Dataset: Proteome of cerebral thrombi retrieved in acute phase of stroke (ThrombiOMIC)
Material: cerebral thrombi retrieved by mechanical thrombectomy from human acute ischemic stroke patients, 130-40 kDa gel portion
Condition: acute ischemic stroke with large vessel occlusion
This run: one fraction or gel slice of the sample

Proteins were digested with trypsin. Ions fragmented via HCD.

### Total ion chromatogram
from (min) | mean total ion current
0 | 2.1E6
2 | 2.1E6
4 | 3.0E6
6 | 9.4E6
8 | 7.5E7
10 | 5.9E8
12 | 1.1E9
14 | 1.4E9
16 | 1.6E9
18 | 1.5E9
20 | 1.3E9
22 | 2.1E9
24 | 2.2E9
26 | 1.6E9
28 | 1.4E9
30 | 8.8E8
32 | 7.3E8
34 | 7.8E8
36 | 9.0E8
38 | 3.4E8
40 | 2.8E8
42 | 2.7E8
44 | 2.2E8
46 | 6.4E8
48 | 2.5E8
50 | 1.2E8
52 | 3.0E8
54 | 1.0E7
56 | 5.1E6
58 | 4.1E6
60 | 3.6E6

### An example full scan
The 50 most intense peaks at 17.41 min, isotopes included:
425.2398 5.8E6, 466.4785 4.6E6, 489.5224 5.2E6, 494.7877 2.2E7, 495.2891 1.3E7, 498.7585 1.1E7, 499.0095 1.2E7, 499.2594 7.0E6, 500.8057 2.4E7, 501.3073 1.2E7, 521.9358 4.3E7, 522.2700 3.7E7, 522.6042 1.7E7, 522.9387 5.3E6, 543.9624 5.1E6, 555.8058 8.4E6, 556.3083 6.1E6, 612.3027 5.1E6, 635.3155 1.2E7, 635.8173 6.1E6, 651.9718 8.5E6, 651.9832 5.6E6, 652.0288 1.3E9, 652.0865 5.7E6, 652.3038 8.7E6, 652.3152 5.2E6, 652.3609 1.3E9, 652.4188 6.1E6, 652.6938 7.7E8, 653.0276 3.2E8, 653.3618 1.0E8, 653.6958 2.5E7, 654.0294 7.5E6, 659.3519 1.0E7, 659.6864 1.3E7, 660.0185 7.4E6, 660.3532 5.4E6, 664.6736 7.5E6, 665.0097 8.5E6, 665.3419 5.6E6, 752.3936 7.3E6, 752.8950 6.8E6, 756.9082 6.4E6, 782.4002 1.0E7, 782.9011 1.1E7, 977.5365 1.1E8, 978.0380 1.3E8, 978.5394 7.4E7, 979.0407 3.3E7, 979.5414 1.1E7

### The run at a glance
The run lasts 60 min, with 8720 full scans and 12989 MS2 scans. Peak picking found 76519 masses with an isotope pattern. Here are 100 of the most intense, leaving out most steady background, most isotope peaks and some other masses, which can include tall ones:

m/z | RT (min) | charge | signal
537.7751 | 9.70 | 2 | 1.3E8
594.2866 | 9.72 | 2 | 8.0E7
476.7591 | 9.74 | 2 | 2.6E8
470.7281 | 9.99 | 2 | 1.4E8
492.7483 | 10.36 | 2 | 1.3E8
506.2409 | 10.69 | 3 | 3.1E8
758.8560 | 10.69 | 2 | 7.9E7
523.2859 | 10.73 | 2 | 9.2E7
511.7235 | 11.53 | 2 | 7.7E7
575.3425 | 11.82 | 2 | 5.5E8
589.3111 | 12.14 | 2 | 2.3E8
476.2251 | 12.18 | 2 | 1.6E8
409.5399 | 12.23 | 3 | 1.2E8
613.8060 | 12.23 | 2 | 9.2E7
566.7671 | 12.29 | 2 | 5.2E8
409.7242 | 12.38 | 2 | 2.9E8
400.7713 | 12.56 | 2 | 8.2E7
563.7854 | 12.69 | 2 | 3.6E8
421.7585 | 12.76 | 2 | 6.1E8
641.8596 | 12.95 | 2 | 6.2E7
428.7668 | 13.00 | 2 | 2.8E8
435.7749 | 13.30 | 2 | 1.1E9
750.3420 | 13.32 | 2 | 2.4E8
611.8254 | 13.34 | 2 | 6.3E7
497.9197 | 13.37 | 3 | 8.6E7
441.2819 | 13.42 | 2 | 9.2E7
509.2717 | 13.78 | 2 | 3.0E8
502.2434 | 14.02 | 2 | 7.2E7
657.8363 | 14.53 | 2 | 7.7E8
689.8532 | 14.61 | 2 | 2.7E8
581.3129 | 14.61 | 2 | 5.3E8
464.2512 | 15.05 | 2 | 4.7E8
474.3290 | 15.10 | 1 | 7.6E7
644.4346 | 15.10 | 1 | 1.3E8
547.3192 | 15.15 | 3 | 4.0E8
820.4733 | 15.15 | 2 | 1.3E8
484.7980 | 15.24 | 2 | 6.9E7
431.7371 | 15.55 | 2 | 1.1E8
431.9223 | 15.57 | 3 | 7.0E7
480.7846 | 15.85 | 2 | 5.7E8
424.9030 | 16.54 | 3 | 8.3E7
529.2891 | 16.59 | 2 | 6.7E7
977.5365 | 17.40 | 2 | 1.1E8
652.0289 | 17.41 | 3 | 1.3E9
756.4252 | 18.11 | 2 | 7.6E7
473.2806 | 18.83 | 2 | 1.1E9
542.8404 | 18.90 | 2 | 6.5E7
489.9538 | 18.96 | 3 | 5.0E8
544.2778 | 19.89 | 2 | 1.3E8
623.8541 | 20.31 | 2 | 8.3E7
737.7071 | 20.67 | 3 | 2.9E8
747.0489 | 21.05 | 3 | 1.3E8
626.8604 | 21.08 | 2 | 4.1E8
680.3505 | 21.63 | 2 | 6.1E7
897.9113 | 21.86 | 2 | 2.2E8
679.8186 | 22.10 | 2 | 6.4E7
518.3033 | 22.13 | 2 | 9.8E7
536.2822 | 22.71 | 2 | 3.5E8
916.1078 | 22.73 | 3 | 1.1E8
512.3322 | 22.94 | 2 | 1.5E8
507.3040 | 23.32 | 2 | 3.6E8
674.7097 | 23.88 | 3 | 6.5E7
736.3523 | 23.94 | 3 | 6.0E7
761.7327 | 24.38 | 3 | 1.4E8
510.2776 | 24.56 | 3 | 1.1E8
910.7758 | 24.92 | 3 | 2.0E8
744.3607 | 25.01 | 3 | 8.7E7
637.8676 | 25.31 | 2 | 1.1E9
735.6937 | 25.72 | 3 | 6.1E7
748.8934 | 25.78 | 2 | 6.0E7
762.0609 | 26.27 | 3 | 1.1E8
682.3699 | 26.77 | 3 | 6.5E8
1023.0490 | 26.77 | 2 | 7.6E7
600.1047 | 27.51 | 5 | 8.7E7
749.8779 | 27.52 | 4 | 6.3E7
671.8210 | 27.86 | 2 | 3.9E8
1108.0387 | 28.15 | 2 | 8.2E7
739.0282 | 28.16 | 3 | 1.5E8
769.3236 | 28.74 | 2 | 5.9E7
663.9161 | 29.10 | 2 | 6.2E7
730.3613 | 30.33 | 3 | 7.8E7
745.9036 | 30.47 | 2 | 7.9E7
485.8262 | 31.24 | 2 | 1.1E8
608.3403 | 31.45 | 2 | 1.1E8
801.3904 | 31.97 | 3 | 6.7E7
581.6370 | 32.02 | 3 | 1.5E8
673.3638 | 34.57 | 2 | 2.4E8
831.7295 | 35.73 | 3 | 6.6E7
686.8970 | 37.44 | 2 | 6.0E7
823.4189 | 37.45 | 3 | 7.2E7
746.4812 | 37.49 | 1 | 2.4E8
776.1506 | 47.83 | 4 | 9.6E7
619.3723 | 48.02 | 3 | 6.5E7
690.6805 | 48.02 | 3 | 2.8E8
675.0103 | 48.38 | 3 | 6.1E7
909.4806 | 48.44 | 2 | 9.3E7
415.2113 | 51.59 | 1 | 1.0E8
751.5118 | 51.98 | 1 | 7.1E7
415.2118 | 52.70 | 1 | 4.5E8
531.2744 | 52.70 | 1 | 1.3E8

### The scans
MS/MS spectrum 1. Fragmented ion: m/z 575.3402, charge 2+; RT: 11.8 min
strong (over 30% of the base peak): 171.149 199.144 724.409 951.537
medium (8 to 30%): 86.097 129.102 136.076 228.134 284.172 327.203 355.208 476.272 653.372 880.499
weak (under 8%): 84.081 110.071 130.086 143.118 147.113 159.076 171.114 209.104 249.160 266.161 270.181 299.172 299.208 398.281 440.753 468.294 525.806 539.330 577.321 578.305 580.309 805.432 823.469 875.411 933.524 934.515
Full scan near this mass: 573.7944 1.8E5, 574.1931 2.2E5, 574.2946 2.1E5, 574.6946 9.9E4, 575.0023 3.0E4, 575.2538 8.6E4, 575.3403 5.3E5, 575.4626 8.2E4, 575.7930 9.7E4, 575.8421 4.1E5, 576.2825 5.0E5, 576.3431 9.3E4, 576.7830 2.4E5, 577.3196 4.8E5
Peptide call: VVAGVANALAHK, probability 99%
From: Hemoglobin subunit beta (HBB, P68871) (or a close relative)
Peak labels: immonium K-NH3 = 84.08 | immonium L/I = 86.10 | immonium H = 110.07 | y1-H2O = 129.10 | y1-NH3 = 130.09 | VA-CO internal = 143.12 | y1 = 147.11 | VA internal = 171.11 | a2 = 171.15 | b2 = 199.14 | AH internal = 209.10 | VAG internal = 228.13 | y2-H2O = 266.16 | b3 = 270.18 | y2 = 284.17 | NAL internal = 299.17 | a4 = 299.21 | b4 = 327.20 | y3 = 355.21 | y9(2+) = 440.75 | y4 = 468.29 | y10(2+) = 476.27 | y11(2+) = 525.81 | y5 = 539.33 | y6 = 653.37 | y7 = 724.41 | y9 = 880.50 | y10-NH3 = 934.52 | y10 = 951.54

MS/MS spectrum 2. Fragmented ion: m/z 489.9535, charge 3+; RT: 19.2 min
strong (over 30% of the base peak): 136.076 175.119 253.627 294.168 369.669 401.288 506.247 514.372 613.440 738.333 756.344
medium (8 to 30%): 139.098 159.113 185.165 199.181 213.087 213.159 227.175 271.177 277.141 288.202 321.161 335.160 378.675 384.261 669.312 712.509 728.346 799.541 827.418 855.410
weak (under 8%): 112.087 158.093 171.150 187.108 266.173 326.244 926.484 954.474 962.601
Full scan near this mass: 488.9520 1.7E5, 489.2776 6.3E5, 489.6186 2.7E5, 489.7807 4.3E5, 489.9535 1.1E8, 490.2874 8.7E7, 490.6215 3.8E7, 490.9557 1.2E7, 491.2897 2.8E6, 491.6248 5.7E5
Peptide call: RHPDYSVVLLLR, probability 99%
From: Albumin (ALB, P02768)
Peak labels: immonium R-NH3 = 112.09 | immonium Y = 136.08 | y1-NH3 = 158.09 | y1 = 175.12 | VL-CO internal = 185.17 | b3-H2O(2+) = 187.11 | LL-CO internal = 199.18 | PD internal = 213.09 | VL internal = 213.16 | LL internal = 227.18 | b4(2+) = 253.63 | a2 = 266.17 | y2-NH3 = 271.18 | b2-NH3 = 277.14 | y2 = 288.20 | b2 = 294.17 | VLL internal = 326.24 | b5(2+) = 335.16 | b6-H2O(2+) = 369.67 | b6(2+) = 378.68 | y3-NH3 = 384.26 | y3 = 401.29 | b4 = 506.25 | y4 = 514.37 | y5 = 613.44 | b5 = 669.31 | y6 = 712.51 | a6 = 728.35 | b6-H2O = 738.33 | b6 = 756.34 | y7 = 799.54 | a7 = 827.42 | b7 = 855.41 | a8 = 926.48 | b8 = 954.47 | y8 = 962.60

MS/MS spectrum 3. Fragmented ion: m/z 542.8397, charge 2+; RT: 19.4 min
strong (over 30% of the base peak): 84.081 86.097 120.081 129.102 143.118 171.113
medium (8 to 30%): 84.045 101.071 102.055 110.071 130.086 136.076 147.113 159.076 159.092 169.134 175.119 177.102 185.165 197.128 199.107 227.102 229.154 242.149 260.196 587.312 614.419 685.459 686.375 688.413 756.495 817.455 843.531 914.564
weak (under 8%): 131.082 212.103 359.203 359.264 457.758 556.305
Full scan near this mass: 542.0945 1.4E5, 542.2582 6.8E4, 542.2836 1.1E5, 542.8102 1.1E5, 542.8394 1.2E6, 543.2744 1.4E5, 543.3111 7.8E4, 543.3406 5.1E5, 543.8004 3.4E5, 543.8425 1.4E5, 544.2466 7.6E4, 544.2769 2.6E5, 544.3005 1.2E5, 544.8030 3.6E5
Peptide call: AVASAAAALVLK, probability 99%
From: Talin-1 (TLN1, Q9Y490)
Peak labels: immonium K-NH3 = 84.08 | immonium L/I = 86.10 | y1-H2O = 129.10 | y1-NH3 = 130.09 | AS-CO internal = 131.08 | a2 = 143.12 | y1 = 147.11 | AS internal = 159.08 | b2 = 171.11 | b3 = 242.15 | y2 = 260.20 | y3 = 359.26 | y6 = 614.42 | y7 = 685.46 | y8 = 756.50 | y9 = 843.53 | y10 = 914.56

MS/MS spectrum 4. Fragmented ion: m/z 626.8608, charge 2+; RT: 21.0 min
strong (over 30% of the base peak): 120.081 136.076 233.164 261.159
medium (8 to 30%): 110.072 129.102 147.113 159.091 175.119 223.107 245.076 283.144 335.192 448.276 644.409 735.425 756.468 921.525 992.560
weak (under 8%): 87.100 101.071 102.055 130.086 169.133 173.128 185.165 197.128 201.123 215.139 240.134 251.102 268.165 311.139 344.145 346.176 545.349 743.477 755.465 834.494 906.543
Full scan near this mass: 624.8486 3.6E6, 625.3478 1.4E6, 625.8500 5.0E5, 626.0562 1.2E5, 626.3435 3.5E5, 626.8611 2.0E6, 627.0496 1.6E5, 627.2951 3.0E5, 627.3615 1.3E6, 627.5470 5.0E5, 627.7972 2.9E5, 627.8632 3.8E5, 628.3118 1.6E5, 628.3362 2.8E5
Peptide call: FLASVSTVLTSK, probability 99%
From: Hemoglobin subunit alpha (HBA1, P69905) (or a close relative)
Peak labels: immonium F = 120.08 | y1-H2O = 129.10 | y1-NH3 = 130.09 | y1 = 147.11 | TV-CO internal = 173.13 | LT-H2O internal = 197.13 | TV internal = 201.12 | LT internal = 215.14 | a2 = 233.16 | b2 = 261.16 | y3 = 335.19 | y4 = 448.28 | y7 = 735.43 | y8 = 834.49 | y9 = 921.53 | y10 = 992.56

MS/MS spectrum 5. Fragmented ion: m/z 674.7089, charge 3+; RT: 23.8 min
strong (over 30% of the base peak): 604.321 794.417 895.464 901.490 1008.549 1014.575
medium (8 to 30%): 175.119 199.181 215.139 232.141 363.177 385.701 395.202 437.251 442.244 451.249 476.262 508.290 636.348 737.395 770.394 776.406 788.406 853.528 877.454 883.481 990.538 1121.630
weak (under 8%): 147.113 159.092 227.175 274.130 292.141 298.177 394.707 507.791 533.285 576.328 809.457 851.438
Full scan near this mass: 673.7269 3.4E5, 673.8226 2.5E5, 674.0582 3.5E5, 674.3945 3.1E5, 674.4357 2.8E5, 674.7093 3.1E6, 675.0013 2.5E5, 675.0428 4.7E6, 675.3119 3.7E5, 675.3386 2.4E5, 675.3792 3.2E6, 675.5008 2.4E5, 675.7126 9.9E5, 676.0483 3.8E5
Peptide call: GPHALGAPSLLLTGTQLYGR, probability 99%
From: Integrin alpha-IIb (ITGA2B, P08514)
Peak labels: y1 = 175.12 | LL-CO internal = 199.18 | LT internal = 215.14 | LL internal = 227.18 | y2 = 232.14 | b3-H2O = 274.13 | b3 = 292.14 | PSL internal = 298.18 | b4 = 363.18 | b9-H2O(2+) = 385.70 | b9(2+) = 394.71 | y3 = 395.20 | b10-H2O(2+) = 442.24 | b10(2+) = 451.25 | b5 = 476.26 | b11(2+) = 507.79 | y4 = 508.29 | b6 = 533.29 | a7 = 576.33 | b7 = 604.32 | y5 = 636.35 | y6 = 737.40 | b9-H2O = 770.39 | y7-H2O = 776.41 | b9 = 788.41 | y7 = 794.42 | y8-H2O = 877.45 | b10-H2O = 883.48 | y8 = 895.46 | b10 = 901.49 | y9-H2O = 990.54 | y9 = 1008.55 | b11 = 1014.58 | y10 = 1121.63

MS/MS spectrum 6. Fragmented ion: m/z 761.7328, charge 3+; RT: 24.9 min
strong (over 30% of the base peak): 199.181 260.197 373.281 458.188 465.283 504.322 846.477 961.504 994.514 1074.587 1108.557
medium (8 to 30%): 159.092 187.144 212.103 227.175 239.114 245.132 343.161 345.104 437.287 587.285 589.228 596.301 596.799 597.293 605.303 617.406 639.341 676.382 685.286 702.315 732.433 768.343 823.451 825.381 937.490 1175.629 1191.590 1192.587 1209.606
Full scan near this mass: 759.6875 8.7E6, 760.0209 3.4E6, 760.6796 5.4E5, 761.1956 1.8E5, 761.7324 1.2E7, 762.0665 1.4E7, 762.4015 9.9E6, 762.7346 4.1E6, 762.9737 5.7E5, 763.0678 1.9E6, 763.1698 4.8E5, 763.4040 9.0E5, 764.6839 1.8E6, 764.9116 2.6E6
Peptide call: IITHPNFNGNTLDNDIMLIK, probability 99%
From: Trypsin (P00761, Sus scrofa), a common contaminant
Peak labels: y3(2+) = 187.14 | a2 = 199.18 | PN internal = 212.10 | b2 = 227.18 | TH internal = 239.11 | IM internal = 245.13 | y2 = 260.20 | LDN internal = 343.16 | DND internal = 345.10 | y3 = 373.28 | a4 = 437.29 | LDND internal = 458.19 | b4 = 465.28 | y4 = 504.32 | b11-H2O(2+) = 596.30 | b11-H2O(2+)+i = 596.80 | b11(2+) = 605.30 | y5 = 617.41 | b6 = 676.38 | y6 = 732.43 | b7 = 823.45 | b15-NH3(2+) = 825.38 | y7 = 846.48 | b8 = 937.49 | y8 = 961.50 | b9 = 994.51 | y9 = 1074.59 | b10 = 1108.56 | y10 = 1175.63 | b11-H2O = 1191.59 | b11-NH3 = 1192.59 | b11 = 1209.61

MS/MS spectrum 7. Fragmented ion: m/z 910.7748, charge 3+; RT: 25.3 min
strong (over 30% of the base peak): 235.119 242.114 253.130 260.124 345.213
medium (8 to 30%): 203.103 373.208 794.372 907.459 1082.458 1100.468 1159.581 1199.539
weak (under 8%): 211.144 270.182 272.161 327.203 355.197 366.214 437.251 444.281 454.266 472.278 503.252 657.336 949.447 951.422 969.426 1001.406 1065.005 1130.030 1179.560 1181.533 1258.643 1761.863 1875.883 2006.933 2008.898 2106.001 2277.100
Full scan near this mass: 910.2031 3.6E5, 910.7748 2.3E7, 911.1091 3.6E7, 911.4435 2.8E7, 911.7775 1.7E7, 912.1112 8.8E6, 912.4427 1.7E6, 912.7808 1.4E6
Peptide call: TTGIVMDSGDGVTHTVPIYEGYALPH, probability 90%
From: Actin, cytoplasmic 2 (ACTG1, P63261) (or a close relative)
Peak labels: b2 = 203.10 | PI internal = 211.14 | y2-H2O = 235.12 | b3-H2O = 242.11 | y2 = 253.13 | b3 = 260.12 | GIV internal = 270.18 | TGI internal = 272.16 | a4 = 345.21 | b4-H2O = 355.20 | y3 = 366.21 | b4 = 373.21 | y4 = 437.25 | a5 = 444.28 | b5-H2O = 454.27 | b5 = 472.28 | PIYE internal = 503.25 | y6 = 657.34 | y8 = 949.45 | y21(2+) = 1130.03 | y10 = 1159.58 | y22(2+) = 1179.56 | y11 = 1258.64

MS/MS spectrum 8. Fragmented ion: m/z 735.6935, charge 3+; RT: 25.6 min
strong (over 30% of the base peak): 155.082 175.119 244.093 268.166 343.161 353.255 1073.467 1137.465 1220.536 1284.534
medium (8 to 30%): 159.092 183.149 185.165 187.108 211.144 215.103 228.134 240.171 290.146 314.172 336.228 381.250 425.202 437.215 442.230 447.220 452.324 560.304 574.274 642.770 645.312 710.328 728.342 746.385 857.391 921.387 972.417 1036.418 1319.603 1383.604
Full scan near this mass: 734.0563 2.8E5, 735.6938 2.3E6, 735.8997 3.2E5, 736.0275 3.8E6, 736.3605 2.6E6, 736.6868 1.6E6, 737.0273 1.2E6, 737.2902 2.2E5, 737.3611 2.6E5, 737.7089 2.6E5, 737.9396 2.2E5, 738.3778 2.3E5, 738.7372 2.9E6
Peptide call: GPLLVQDVVFTDEM(ox)AHFDR, probability 99%
From: Catalase (CAT, P04040)
Peak labels: b2 = 155.08 | y1 = 175.12 | PL-CO internal = 183.15 | DV-CO internal = 187.11 | PL internal = 211.14 | DV internal = 215.10 | VQ internal = 228.13 | a3 = 240.17 | QD internal = 244.09 | b3 = 268.17 | y2 = 290.15 | DVV internal = 314.17 | VQD internal = 343.16 | a4 = 353.26 | b4 = 381.25 | y3 = 437.22 | VQDV internal = 442.23 | y4 = 574.27 | y10(2+) = 642.77 | y5 = 645.31 | y7-CH4SO = 857.39 | y7 = 921.39 | y8-CH4SO = 972.42 | y8 = 1036.42 | y9-CH4SO = 1073.47 | y9 = 1137.47 | y10-CH4SO = 1220.54 | y10 = 1284.53 | y11-CH4SO = 1319.60 | y11 = 1383.60
Another precursor seems to contribute: EGFGHLSPTGTTEFWLGNEK (3+), giving y4 = 447.22 | y5 = 560.30 | b7 = 728.34 | y6 = 746.39

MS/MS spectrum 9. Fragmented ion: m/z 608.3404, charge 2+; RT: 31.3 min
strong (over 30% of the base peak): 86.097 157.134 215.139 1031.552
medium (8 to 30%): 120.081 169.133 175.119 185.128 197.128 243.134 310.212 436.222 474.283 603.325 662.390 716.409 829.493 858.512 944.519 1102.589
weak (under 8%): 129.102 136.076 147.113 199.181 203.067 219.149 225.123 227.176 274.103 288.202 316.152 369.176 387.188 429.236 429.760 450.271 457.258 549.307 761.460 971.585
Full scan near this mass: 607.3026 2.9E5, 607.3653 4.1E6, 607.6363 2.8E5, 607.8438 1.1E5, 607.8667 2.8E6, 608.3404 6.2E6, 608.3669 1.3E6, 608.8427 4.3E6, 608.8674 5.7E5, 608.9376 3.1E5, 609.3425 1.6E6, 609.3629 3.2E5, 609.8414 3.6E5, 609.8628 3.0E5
Peptide call: LASDLLEWIR, probability 99%
From: Alpha-actinin-1 (ACTN1, P12814) (or a close relative)
Peak labels: immonium L/I = 86.10 | a2 = 157.13 | y1 = 175.12 | b2 = 185.13 | LL-CO internal = 199.18 | SD internal = 203.07 | LL internal = 227.18 | ASD internal = 274.10 | y2 = 288.20 | SDL internal = 316.15 | b4-H2O = 369.18 | b4 = 387.19 | SDLL internal = 429.24 | y3-NH3 = 457.26 | y3 = 474.28 | y4 = 603.33 | y5 = 716.41 | y6 = 829.49 | y7 = 944.52 | y8 = 1031.55 | y9 = 1102.59
Another precursor seems to contribute: ELLPVLISAMK (2+), giving y1 = 147.11 | b2 = 243.13 | y4 = 436.22 | y5 = 549.31 | y6 = 662.39 | y7 = 761.46 | y8 = 858.51

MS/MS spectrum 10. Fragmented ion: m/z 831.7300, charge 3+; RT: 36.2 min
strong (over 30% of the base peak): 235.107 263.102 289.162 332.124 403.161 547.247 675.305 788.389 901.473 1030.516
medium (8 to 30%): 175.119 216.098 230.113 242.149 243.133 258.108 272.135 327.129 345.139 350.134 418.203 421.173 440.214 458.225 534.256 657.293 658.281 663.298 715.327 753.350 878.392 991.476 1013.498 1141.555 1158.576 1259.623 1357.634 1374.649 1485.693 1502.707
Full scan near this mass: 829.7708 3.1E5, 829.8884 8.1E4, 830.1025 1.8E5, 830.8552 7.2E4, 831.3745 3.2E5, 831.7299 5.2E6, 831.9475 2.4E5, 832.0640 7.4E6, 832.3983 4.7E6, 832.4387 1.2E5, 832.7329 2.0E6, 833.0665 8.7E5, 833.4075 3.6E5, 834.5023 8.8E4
Peptide call: DFSALESQLQDTQELLQEENR, probability 99%
From: Myosin-9 (MYH9, P35579)
Peak labels: y1 = 175.12 | SQ internal = 216.10 | TQ internal = 230.11 | a2 = 235.11 | QL internal = 242.15 | LE internal = 243.13 | QE internal = 258.11 | b2 = 263.10 | y2-NH3 = 272.14 | y2 = 289.16 | ESQ-H2O internal = 327.13 | b3-H2O = 332.12 | ESQ internal = 345.14 | b3 = 350.13 | b4-H2O = 403.16 | y3 = 418.20 | b4 = 421.17 | LESQ internal = 458.23 | b5 = 534.26 | y4 = 547.25 | y5-H2O = 657.29 | y5-NH3 = 658.28 | b6 = 663.30 | y5 = 675.31 | y6 = 788.39 | b8 = 878.39 | y7 = 901.47 | b9 = 991.48 | y8-NH3 = 1013.50 | y8 = 1030.52 | y9-NH3 = 1141.56 | y9 = 1158.58 | y10 = 1259.62 | y11-NH3 = 1357.63 | y11 = 1374.65 | y12-NH3 = 1485.69 | y12 = 1502.71

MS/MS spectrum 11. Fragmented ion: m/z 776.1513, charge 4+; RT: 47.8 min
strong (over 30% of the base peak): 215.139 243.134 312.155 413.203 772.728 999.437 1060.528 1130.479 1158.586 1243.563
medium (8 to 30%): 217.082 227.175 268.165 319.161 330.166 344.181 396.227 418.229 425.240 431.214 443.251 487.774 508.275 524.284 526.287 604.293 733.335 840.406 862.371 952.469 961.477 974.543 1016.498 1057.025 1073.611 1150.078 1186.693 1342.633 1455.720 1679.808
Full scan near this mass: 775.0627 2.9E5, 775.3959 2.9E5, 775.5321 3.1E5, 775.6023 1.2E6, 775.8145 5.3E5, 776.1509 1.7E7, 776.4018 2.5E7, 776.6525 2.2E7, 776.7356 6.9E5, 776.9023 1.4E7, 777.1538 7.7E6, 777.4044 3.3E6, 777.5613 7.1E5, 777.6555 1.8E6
Peptide call: TIESILEPVAQQISHLVIMHEEGEVDGK, probability 99%
From: Vinculin (VCL, P18206)
Peak labels: b2 = 215.14 | ES internal = 217.08 | IL internal = 227.18 | IE internal = 243.13 | PVA internal = 268.17 | IES-H2O internal = 312.16 | y3 = 319.16 | IES internal = 330.17 | b3 = 344.18 | PVAQ internal = 396.23 | b4-H2O = 413.20 | y4 = 418.23 | b4 = 431.21 | IESI internal = 443.25 | PVAQQ internal = 524.28 | b5-H2O = 526.29 | y6 = 604.29 | y7 = 733.34 | y21(3+) = 772.73 | y15(2+) = 840.41 | y8 = 862.37 | y17-NH3(2+) = 952.47 | y9 = 999.44 | y18-NH3(2+) = 1016.50 | y19(2+) = 1060.53 | y10 = 1130.48 | y21-NH3(2+) = 1150.08 | y21(2+) = 1158.59 | y11 = 1243.56 | y12 = 1342.63 | y13 = 1455.72 | y15 = 1679.81

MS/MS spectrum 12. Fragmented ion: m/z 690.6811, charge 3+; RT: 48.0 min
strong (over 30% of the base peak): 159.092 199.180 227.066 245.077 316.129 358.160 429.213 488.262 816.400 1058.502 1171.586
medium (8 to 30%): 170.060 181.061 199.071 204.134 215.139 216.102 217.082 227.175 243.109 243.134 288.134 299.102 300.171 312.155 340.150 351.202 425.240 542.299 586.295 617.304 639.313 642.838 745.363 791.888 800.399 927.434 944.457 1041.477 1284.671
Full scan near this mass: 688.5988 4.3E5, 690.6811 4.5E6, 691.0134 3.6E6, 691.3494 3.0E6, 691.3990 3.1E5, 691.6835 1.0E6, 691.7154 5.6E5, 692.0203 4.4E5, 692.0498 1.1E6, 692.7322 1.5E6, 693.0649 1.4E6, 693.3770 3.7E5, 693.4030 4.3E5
Peptide call: EDLIWELLNQAQEHFGK, probability 99%
From: Serotransferrin (TF, P02787)
Peak labels: immonium W = 159.09 | LI-CO internal = 199.18 | y2 = 204.13 | EL-CO internal = 215.14 | a2 = 217.08 | b2-H2O = 227.07 | LI internal = 227.18 | NQ internal = 243.11 | EL internal = 243.13 | b2 = 245.08 | WE-CO internal = 288.13 | IW internal = 300.17 | WE internal = 316.13 | b3-H2O = 340.15 | y3 = 351.20 | b3 = 358.16 | IWE internal = 429.21 | y4 = 488.26 | LIWE internal = 542.30 | y10(2+) = 586.30 | y5 = 617.30 | b5-H2O = 639.31 | y11(2+) = 642.84 | y6 = 745.36 | y13-NH3(2+) = 791.89 | y13(2+) = 800.40 | y7 = 816.40 | y8-NH3 = 927.43 | y8 = 944.46 | y9-NH3 = 1041.48 | y9 = 1058.50 | y10 = 1171.59 | y11 = 1284.67

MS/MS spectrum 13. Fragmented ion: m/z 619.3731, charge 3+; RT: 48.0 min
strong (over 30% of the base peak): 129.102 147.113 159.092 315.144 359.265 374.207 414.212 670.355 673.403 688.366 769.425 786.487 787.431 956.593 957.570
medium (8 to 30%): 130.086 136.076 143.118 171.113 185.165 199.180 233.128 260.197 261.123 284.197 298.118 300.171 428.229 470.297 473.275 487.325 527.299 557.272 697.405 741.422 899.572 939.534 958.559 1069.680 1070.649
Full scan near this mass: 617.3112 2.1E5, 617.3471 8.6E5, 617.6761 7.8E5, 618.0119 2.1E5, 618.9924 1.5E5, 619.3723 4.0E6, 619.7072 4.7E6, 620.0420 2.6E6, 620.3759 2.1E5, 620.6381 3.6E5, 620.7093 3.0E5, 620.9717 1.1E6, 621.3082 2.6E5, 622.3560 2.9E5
Peptide call: EGKPYLVLGLLWQVIK, probability 99%
From: Plastin-2 (LCP1, P13796)
Peak labels: y1-H2O = 129.10 | y1-NH3 = 130.09 | immonium Y = 136.08 | LG-CO internal = 143.12 | y1 = 147.11 | immonium W = 159.09 | LG internal = 171.11 | PY-CO internal = 233.13 | y2 = 260.20 | PY internal = 261.12 | LGL internal = 284.20 | LW internal = 300.17 | WQ internal = 315.14 | y3 = 359.27 | PYL internal = 374.21 | WQV internal = 414.21 | LWQ internal = 428.23 | y4-NH3 = 470.30 | PYLV internal = 473.28 | y4 = 487.33 | b10-NH3(2+) = 527.30 | b5-H2O = 557.27 | b6-H2O = 670.36 | y5 = 673.40 | b6 = 688.37 | b7-H2O = 769.43 | y6 = 786.49 | b7 = 787.43 | y7 = 899.57 | b9-H2O = 939.53 | y8 = 956.59 | y9 = 1069.68

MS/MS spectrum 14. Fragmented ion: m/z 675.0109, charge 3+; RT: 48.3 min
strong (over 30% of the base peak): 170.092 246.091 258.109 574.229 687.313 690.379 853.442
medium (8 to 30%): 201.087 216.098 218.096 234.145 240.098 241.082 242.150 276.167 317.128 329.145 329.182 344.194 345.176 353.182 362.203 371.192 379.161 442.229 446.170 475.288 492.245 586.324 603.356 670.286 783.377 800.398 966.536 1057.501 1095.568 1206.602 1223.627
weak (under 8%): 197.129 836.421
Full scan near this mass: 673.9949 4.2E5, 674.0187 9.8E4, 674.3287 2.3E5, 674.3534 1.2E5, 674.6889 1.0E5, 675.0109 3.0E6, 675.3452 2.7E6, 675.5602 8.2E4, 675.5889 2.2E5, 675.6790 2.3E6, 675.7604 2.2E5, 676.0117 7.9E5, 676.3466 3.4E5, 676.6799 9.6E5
Peptide call: NMAEQIIQEIYSQIQSK, probability 99%
From: Transketolase (TKT, P29401)
Peak labels: AE internal = 201.09 | SQ internal = 216.10 | a2 = 218.10 | y2 = 234.15 | EQ-H2O internal = 240.10 | QI internal = 242.15 | b2 = 246.09 | EQ internal = 258.11 | b3 = 317.13 | AEQ internal = 329.15 | SQI internal = 329.18 | y3-H2O = 344.19 | y3-NH3 = 345.18 | EQI-H2O internal = 353.18 | y3 = 362.20 | EQI internal = 371.19 | YSQ internal = 379.16 | AEQI internal = 442.23 | b4 = 446.17 | y4 = 475.29 | IYSQ internal = 492.25 | b5 = 574.23 | y5-NH3 = 586.32 | b6-NH3 = 670.29 | b6 = 687.31 | y6 = 690.38 | b7-NH3 = 783.38 | b7 = 800.40 | y7-NH3 = 836.42 | y7 = 853.44 | b9 = 1057.50 | y9 = 1095.57 | y10-NH3 = 1206.60 | y10 = 1223.63

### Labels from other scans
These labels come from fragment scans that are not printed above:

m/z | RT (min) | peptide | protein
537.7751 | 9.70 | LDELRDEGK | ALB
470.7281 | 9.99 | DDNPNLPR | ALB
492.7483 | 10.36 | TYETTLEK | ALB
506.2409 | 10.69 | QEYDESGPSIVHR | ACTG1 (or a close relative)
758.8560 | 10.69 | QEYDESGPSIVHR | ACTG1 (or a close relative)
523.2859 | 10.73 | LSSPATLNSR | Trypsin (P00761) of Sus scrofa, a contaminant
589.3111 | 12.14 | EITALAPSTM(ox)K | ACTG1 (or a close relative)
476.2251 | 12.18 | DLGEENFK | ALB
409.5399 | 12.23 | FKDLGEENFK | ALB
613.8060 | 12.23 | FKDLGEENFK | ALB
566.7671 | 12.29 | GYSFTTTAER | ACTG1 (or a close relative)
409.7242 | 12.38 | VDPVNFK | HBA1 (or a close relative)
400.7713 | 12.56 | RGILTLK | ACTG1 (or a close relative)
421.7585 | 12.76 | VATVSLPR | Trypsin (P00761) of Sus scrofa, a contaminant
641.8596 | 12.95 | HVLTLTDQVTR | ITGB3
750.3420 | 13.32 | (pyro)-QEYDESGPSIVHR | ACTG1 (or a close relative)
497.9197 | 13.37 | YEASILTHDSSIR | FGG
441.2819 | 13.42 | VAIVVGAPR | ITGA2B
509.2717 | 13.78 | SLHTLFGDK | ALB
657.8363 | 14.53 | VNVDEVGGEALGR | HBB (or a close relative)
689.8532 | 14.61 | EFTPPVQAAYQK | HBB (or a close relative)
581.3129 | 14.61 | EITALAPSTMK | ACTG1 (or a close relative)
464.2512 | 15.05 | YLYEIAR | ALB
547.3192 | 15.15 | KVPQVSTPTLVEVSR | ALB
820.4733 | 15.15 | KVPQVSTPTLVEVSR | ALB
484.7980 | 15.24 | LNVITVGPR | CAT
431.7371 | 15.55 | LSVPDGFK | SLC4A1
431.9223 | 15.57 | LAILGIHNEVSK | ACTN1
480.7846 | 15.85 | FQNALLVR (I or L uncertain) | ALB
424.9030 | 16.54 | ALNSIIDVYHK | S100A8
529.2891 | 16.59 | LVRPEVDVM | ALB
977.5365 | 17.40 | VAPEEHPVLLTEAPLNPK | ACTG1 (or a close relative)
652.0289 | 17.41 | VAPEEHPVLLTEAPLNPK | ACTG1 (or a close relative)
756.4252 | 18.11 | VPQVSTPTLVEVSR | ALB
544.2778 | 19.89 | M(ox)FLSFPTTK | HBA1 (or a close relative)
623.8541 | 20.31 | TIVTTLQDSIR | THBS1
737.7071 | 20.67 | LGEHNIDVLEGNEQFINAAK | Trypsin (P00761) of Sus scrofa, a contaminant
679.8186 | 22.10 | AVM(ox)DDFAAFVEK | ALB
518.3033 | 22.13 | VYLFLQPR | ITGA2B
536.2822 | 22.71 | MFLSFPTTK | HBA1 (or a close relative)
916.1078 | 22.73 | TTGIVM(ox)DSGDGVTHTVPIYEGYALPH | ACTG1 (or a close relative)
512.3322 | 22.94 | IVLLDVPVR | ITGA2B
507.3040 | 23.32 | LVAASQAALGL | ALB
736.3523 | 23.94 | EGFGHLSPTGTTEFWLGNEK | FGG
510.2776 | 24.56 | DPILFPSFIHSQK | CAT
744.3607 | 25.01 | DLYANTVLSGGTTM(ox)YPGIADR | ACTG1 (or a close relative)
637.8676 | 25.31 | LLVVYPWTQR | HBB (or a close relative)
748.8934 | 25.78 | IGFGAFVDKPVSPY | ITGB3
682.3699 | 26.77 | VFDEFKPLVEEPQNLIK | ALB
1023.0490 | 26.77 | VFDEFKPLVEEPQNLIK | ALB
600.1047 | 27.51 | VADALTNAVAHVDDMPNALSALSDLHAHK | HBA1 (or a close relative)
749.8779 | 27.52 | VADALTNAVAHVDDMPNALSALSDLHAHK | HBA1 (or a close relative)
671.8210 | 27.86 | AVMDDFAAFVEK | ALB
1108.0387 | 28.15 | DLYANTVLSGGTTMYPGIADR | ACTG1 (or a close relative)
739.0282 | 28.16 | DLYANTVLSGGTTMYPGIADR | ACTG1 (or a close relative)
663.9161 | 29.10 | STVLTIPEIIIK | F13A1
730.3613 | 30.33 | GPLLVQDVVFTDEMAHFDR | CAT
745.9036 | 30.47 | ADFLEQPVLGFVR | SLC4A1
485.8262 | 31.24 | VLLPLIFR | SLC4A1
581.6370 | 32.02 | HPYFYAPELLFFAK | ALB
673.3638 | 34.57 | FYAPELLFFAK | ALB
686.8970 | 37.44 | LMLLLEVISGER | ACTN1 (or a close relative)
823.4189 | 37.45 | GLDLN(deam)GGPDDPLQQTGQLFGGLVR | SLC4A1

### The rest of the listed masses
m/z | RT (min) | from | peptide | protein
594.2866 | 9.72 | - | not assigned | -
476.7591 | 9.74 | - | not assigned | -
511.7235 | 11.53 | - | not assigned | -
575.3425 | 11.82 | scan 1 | VVAGVANALAHK | HBB (or a close relative)
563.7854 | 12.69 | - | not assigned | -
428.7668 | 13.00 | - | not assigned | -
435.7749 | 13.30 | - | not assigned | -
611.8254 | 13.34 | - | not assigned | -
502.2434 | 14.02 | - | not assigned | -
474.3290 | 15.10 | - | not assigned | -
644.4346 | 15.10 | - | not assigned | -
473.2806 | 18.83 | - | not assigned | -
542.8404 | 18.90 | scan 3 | AVASAAAALVLK | TLN1
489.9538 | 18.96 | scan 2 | RHPDYSVVLLLR | ALB
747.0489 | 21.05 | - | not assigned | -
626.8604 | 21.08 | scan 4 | FLASVSTVLTSK | HBA1 (or a close relative)
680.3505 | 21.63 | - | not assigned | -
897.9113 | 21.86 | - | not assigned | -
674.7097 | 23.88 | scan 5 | GPHALGAPSLLLTGTQLYGR | ITGA2B
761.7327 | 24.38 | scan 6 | IITHPNFNGNTLDNDIMLIK | Trypsin (P00761) of Sus scrofa, a contaminant
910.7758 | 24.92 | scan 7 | TTGIVMDSGDGVTHTVPIYEGYALPH | ACTG1 (or a close relative)
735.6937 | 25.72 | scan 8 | GPLLVQDVVFTDEM(ox)AHFDR | CAT
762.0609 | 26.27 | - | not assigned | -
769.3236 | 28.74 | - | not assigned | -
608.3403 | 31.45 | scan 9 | LASDLLEWIR | ACTN1 (or a close relative)
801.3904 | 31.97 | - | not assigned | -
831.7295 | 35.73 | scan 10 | DFSALESQLQDTQELLQEENR | MYH9
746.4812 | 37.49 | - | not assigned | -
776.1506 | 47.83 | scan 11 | TIESILEPVAQQISHLVIMHEEGEVDGK | VCL
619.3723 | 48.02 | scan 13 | EGKPYLVLGLLWQVIK | LCP1
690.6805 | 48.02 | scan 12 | EDLIWELLNQAQEHFGK | TF
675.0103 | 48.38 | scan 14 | NMAEQIIQEIYSQIQSK | TKT
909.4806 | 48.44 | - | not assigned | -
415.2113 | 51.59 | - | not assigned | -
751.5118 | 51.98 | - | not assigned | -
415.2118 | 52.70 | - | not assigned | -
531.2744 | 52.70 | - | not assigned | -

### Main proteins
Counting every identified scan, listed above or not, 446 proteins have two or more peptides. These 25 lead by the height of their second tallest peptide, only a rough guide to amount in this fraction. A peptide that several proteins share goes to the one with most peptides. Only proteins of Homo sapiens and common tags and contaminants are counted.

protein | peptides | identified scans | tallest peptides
Hemoglobin subunit beta (HBB, P68871) | 28 | 206 | 1.1E9 1.0E9 7.7E8
Albumin (ALB, P02768) | 93 | 467 | 6.5E8 6.2E8 5.7E8
Actin, cytoplasmic 2 (ACTG1, P63261) | 64 | 314 | 1.3E9 5.3E8 5.2E8
Hemoglobin subunit alpha (HBA1, P69905) | 38 | 219 | 4.1E8 3.6E8 3.5E8
Trypsin (P00761, Sus scrofa), a common contaminant | 16 | 55 | 6.1E8 2.9E8 1.4E8
Alpha-actinin-1 (ACTN1, P12814) | 71 | 229 | 1.1E8 1.1E8 7.0E7
Band 3 anion transport protein (SLC4A1, P02730) | 54 | 178 | 1.1E8 1.1E8 7.9E7
Integrin alpha-IIb (ITGA2B, P08514) | 47 | 122 | 1.5E8 9.8E7 9.2E7
Catalase (CAT, P04040) | 44 | 145 | 1.1E8 7.8E7 6.9E7
Thrombospondin-1 (THBS1, P07996) | 43 | 101 | 8.3E7 7.4E7 5.9E7
Talin-1 (TLN1, Q9Y490) | 104 | 256 | 4.2E8 6.5E7 5.9E7
Fibrinogen gamma chain (FGG, P02679) | 33 | 62 | 8.6E7 6.0E7 5.8E7
Integrin beta-3 (ITGB3, P05106) | 31 | 49 | 6.2E7 6.0E7 4.2E7
Vinculin (VCL, P18206) | 64 | 160 | 9.6E7 5.6E7 4.1E7
Myosin-9 (MYH9, P35579) | 104 | 235 | 6.6E7 5.5E7 5.1E7
Coagulation factor XIII A chain (F13A1, P00488) | 41 | 131 | 6.2E7 5.3E7 4.5E7
Filamin-A (FLNA, P21333) | 143 | 253 | 5.2E7 4.7E7 4.6E7
Alpha-1-antitrypsin (SERPINA1, P01009) | 30 | 49 | 4.8E7 4.4E7 3.0E7
Immunoglobulin gamma-1 heavy chain (P0DOX5) | 19 | 39 | 4.9E7 4.0E7 4.0E7
Plastin-2 (LCP1, P13796) | 31 | 55 | 6.5E7 3.6E7 2.0E7
Alpha-enolase (ENO1, P06733) | 20 | 56 | 3.6E7 3.2E7 2.8E7
Protein S100-A8 (S100A8, P05109) | 8 | 13 | 8.3E7 3.2E7 3.0E7
Immunoglobulin heavy constant gamma 2 (IGHG2, P01859) | 5 | 15 | 3.6E7 3.1E7 8.0E6
Carbonic anhydrase 1 (CA1, P00915) | 19 | 35 | 3.4E7 2.7E7 2.3E7
Fibrinogen beta chain (FGB, P02675) | 29 | 72 | 3.2E7 2.6E7 1.8E7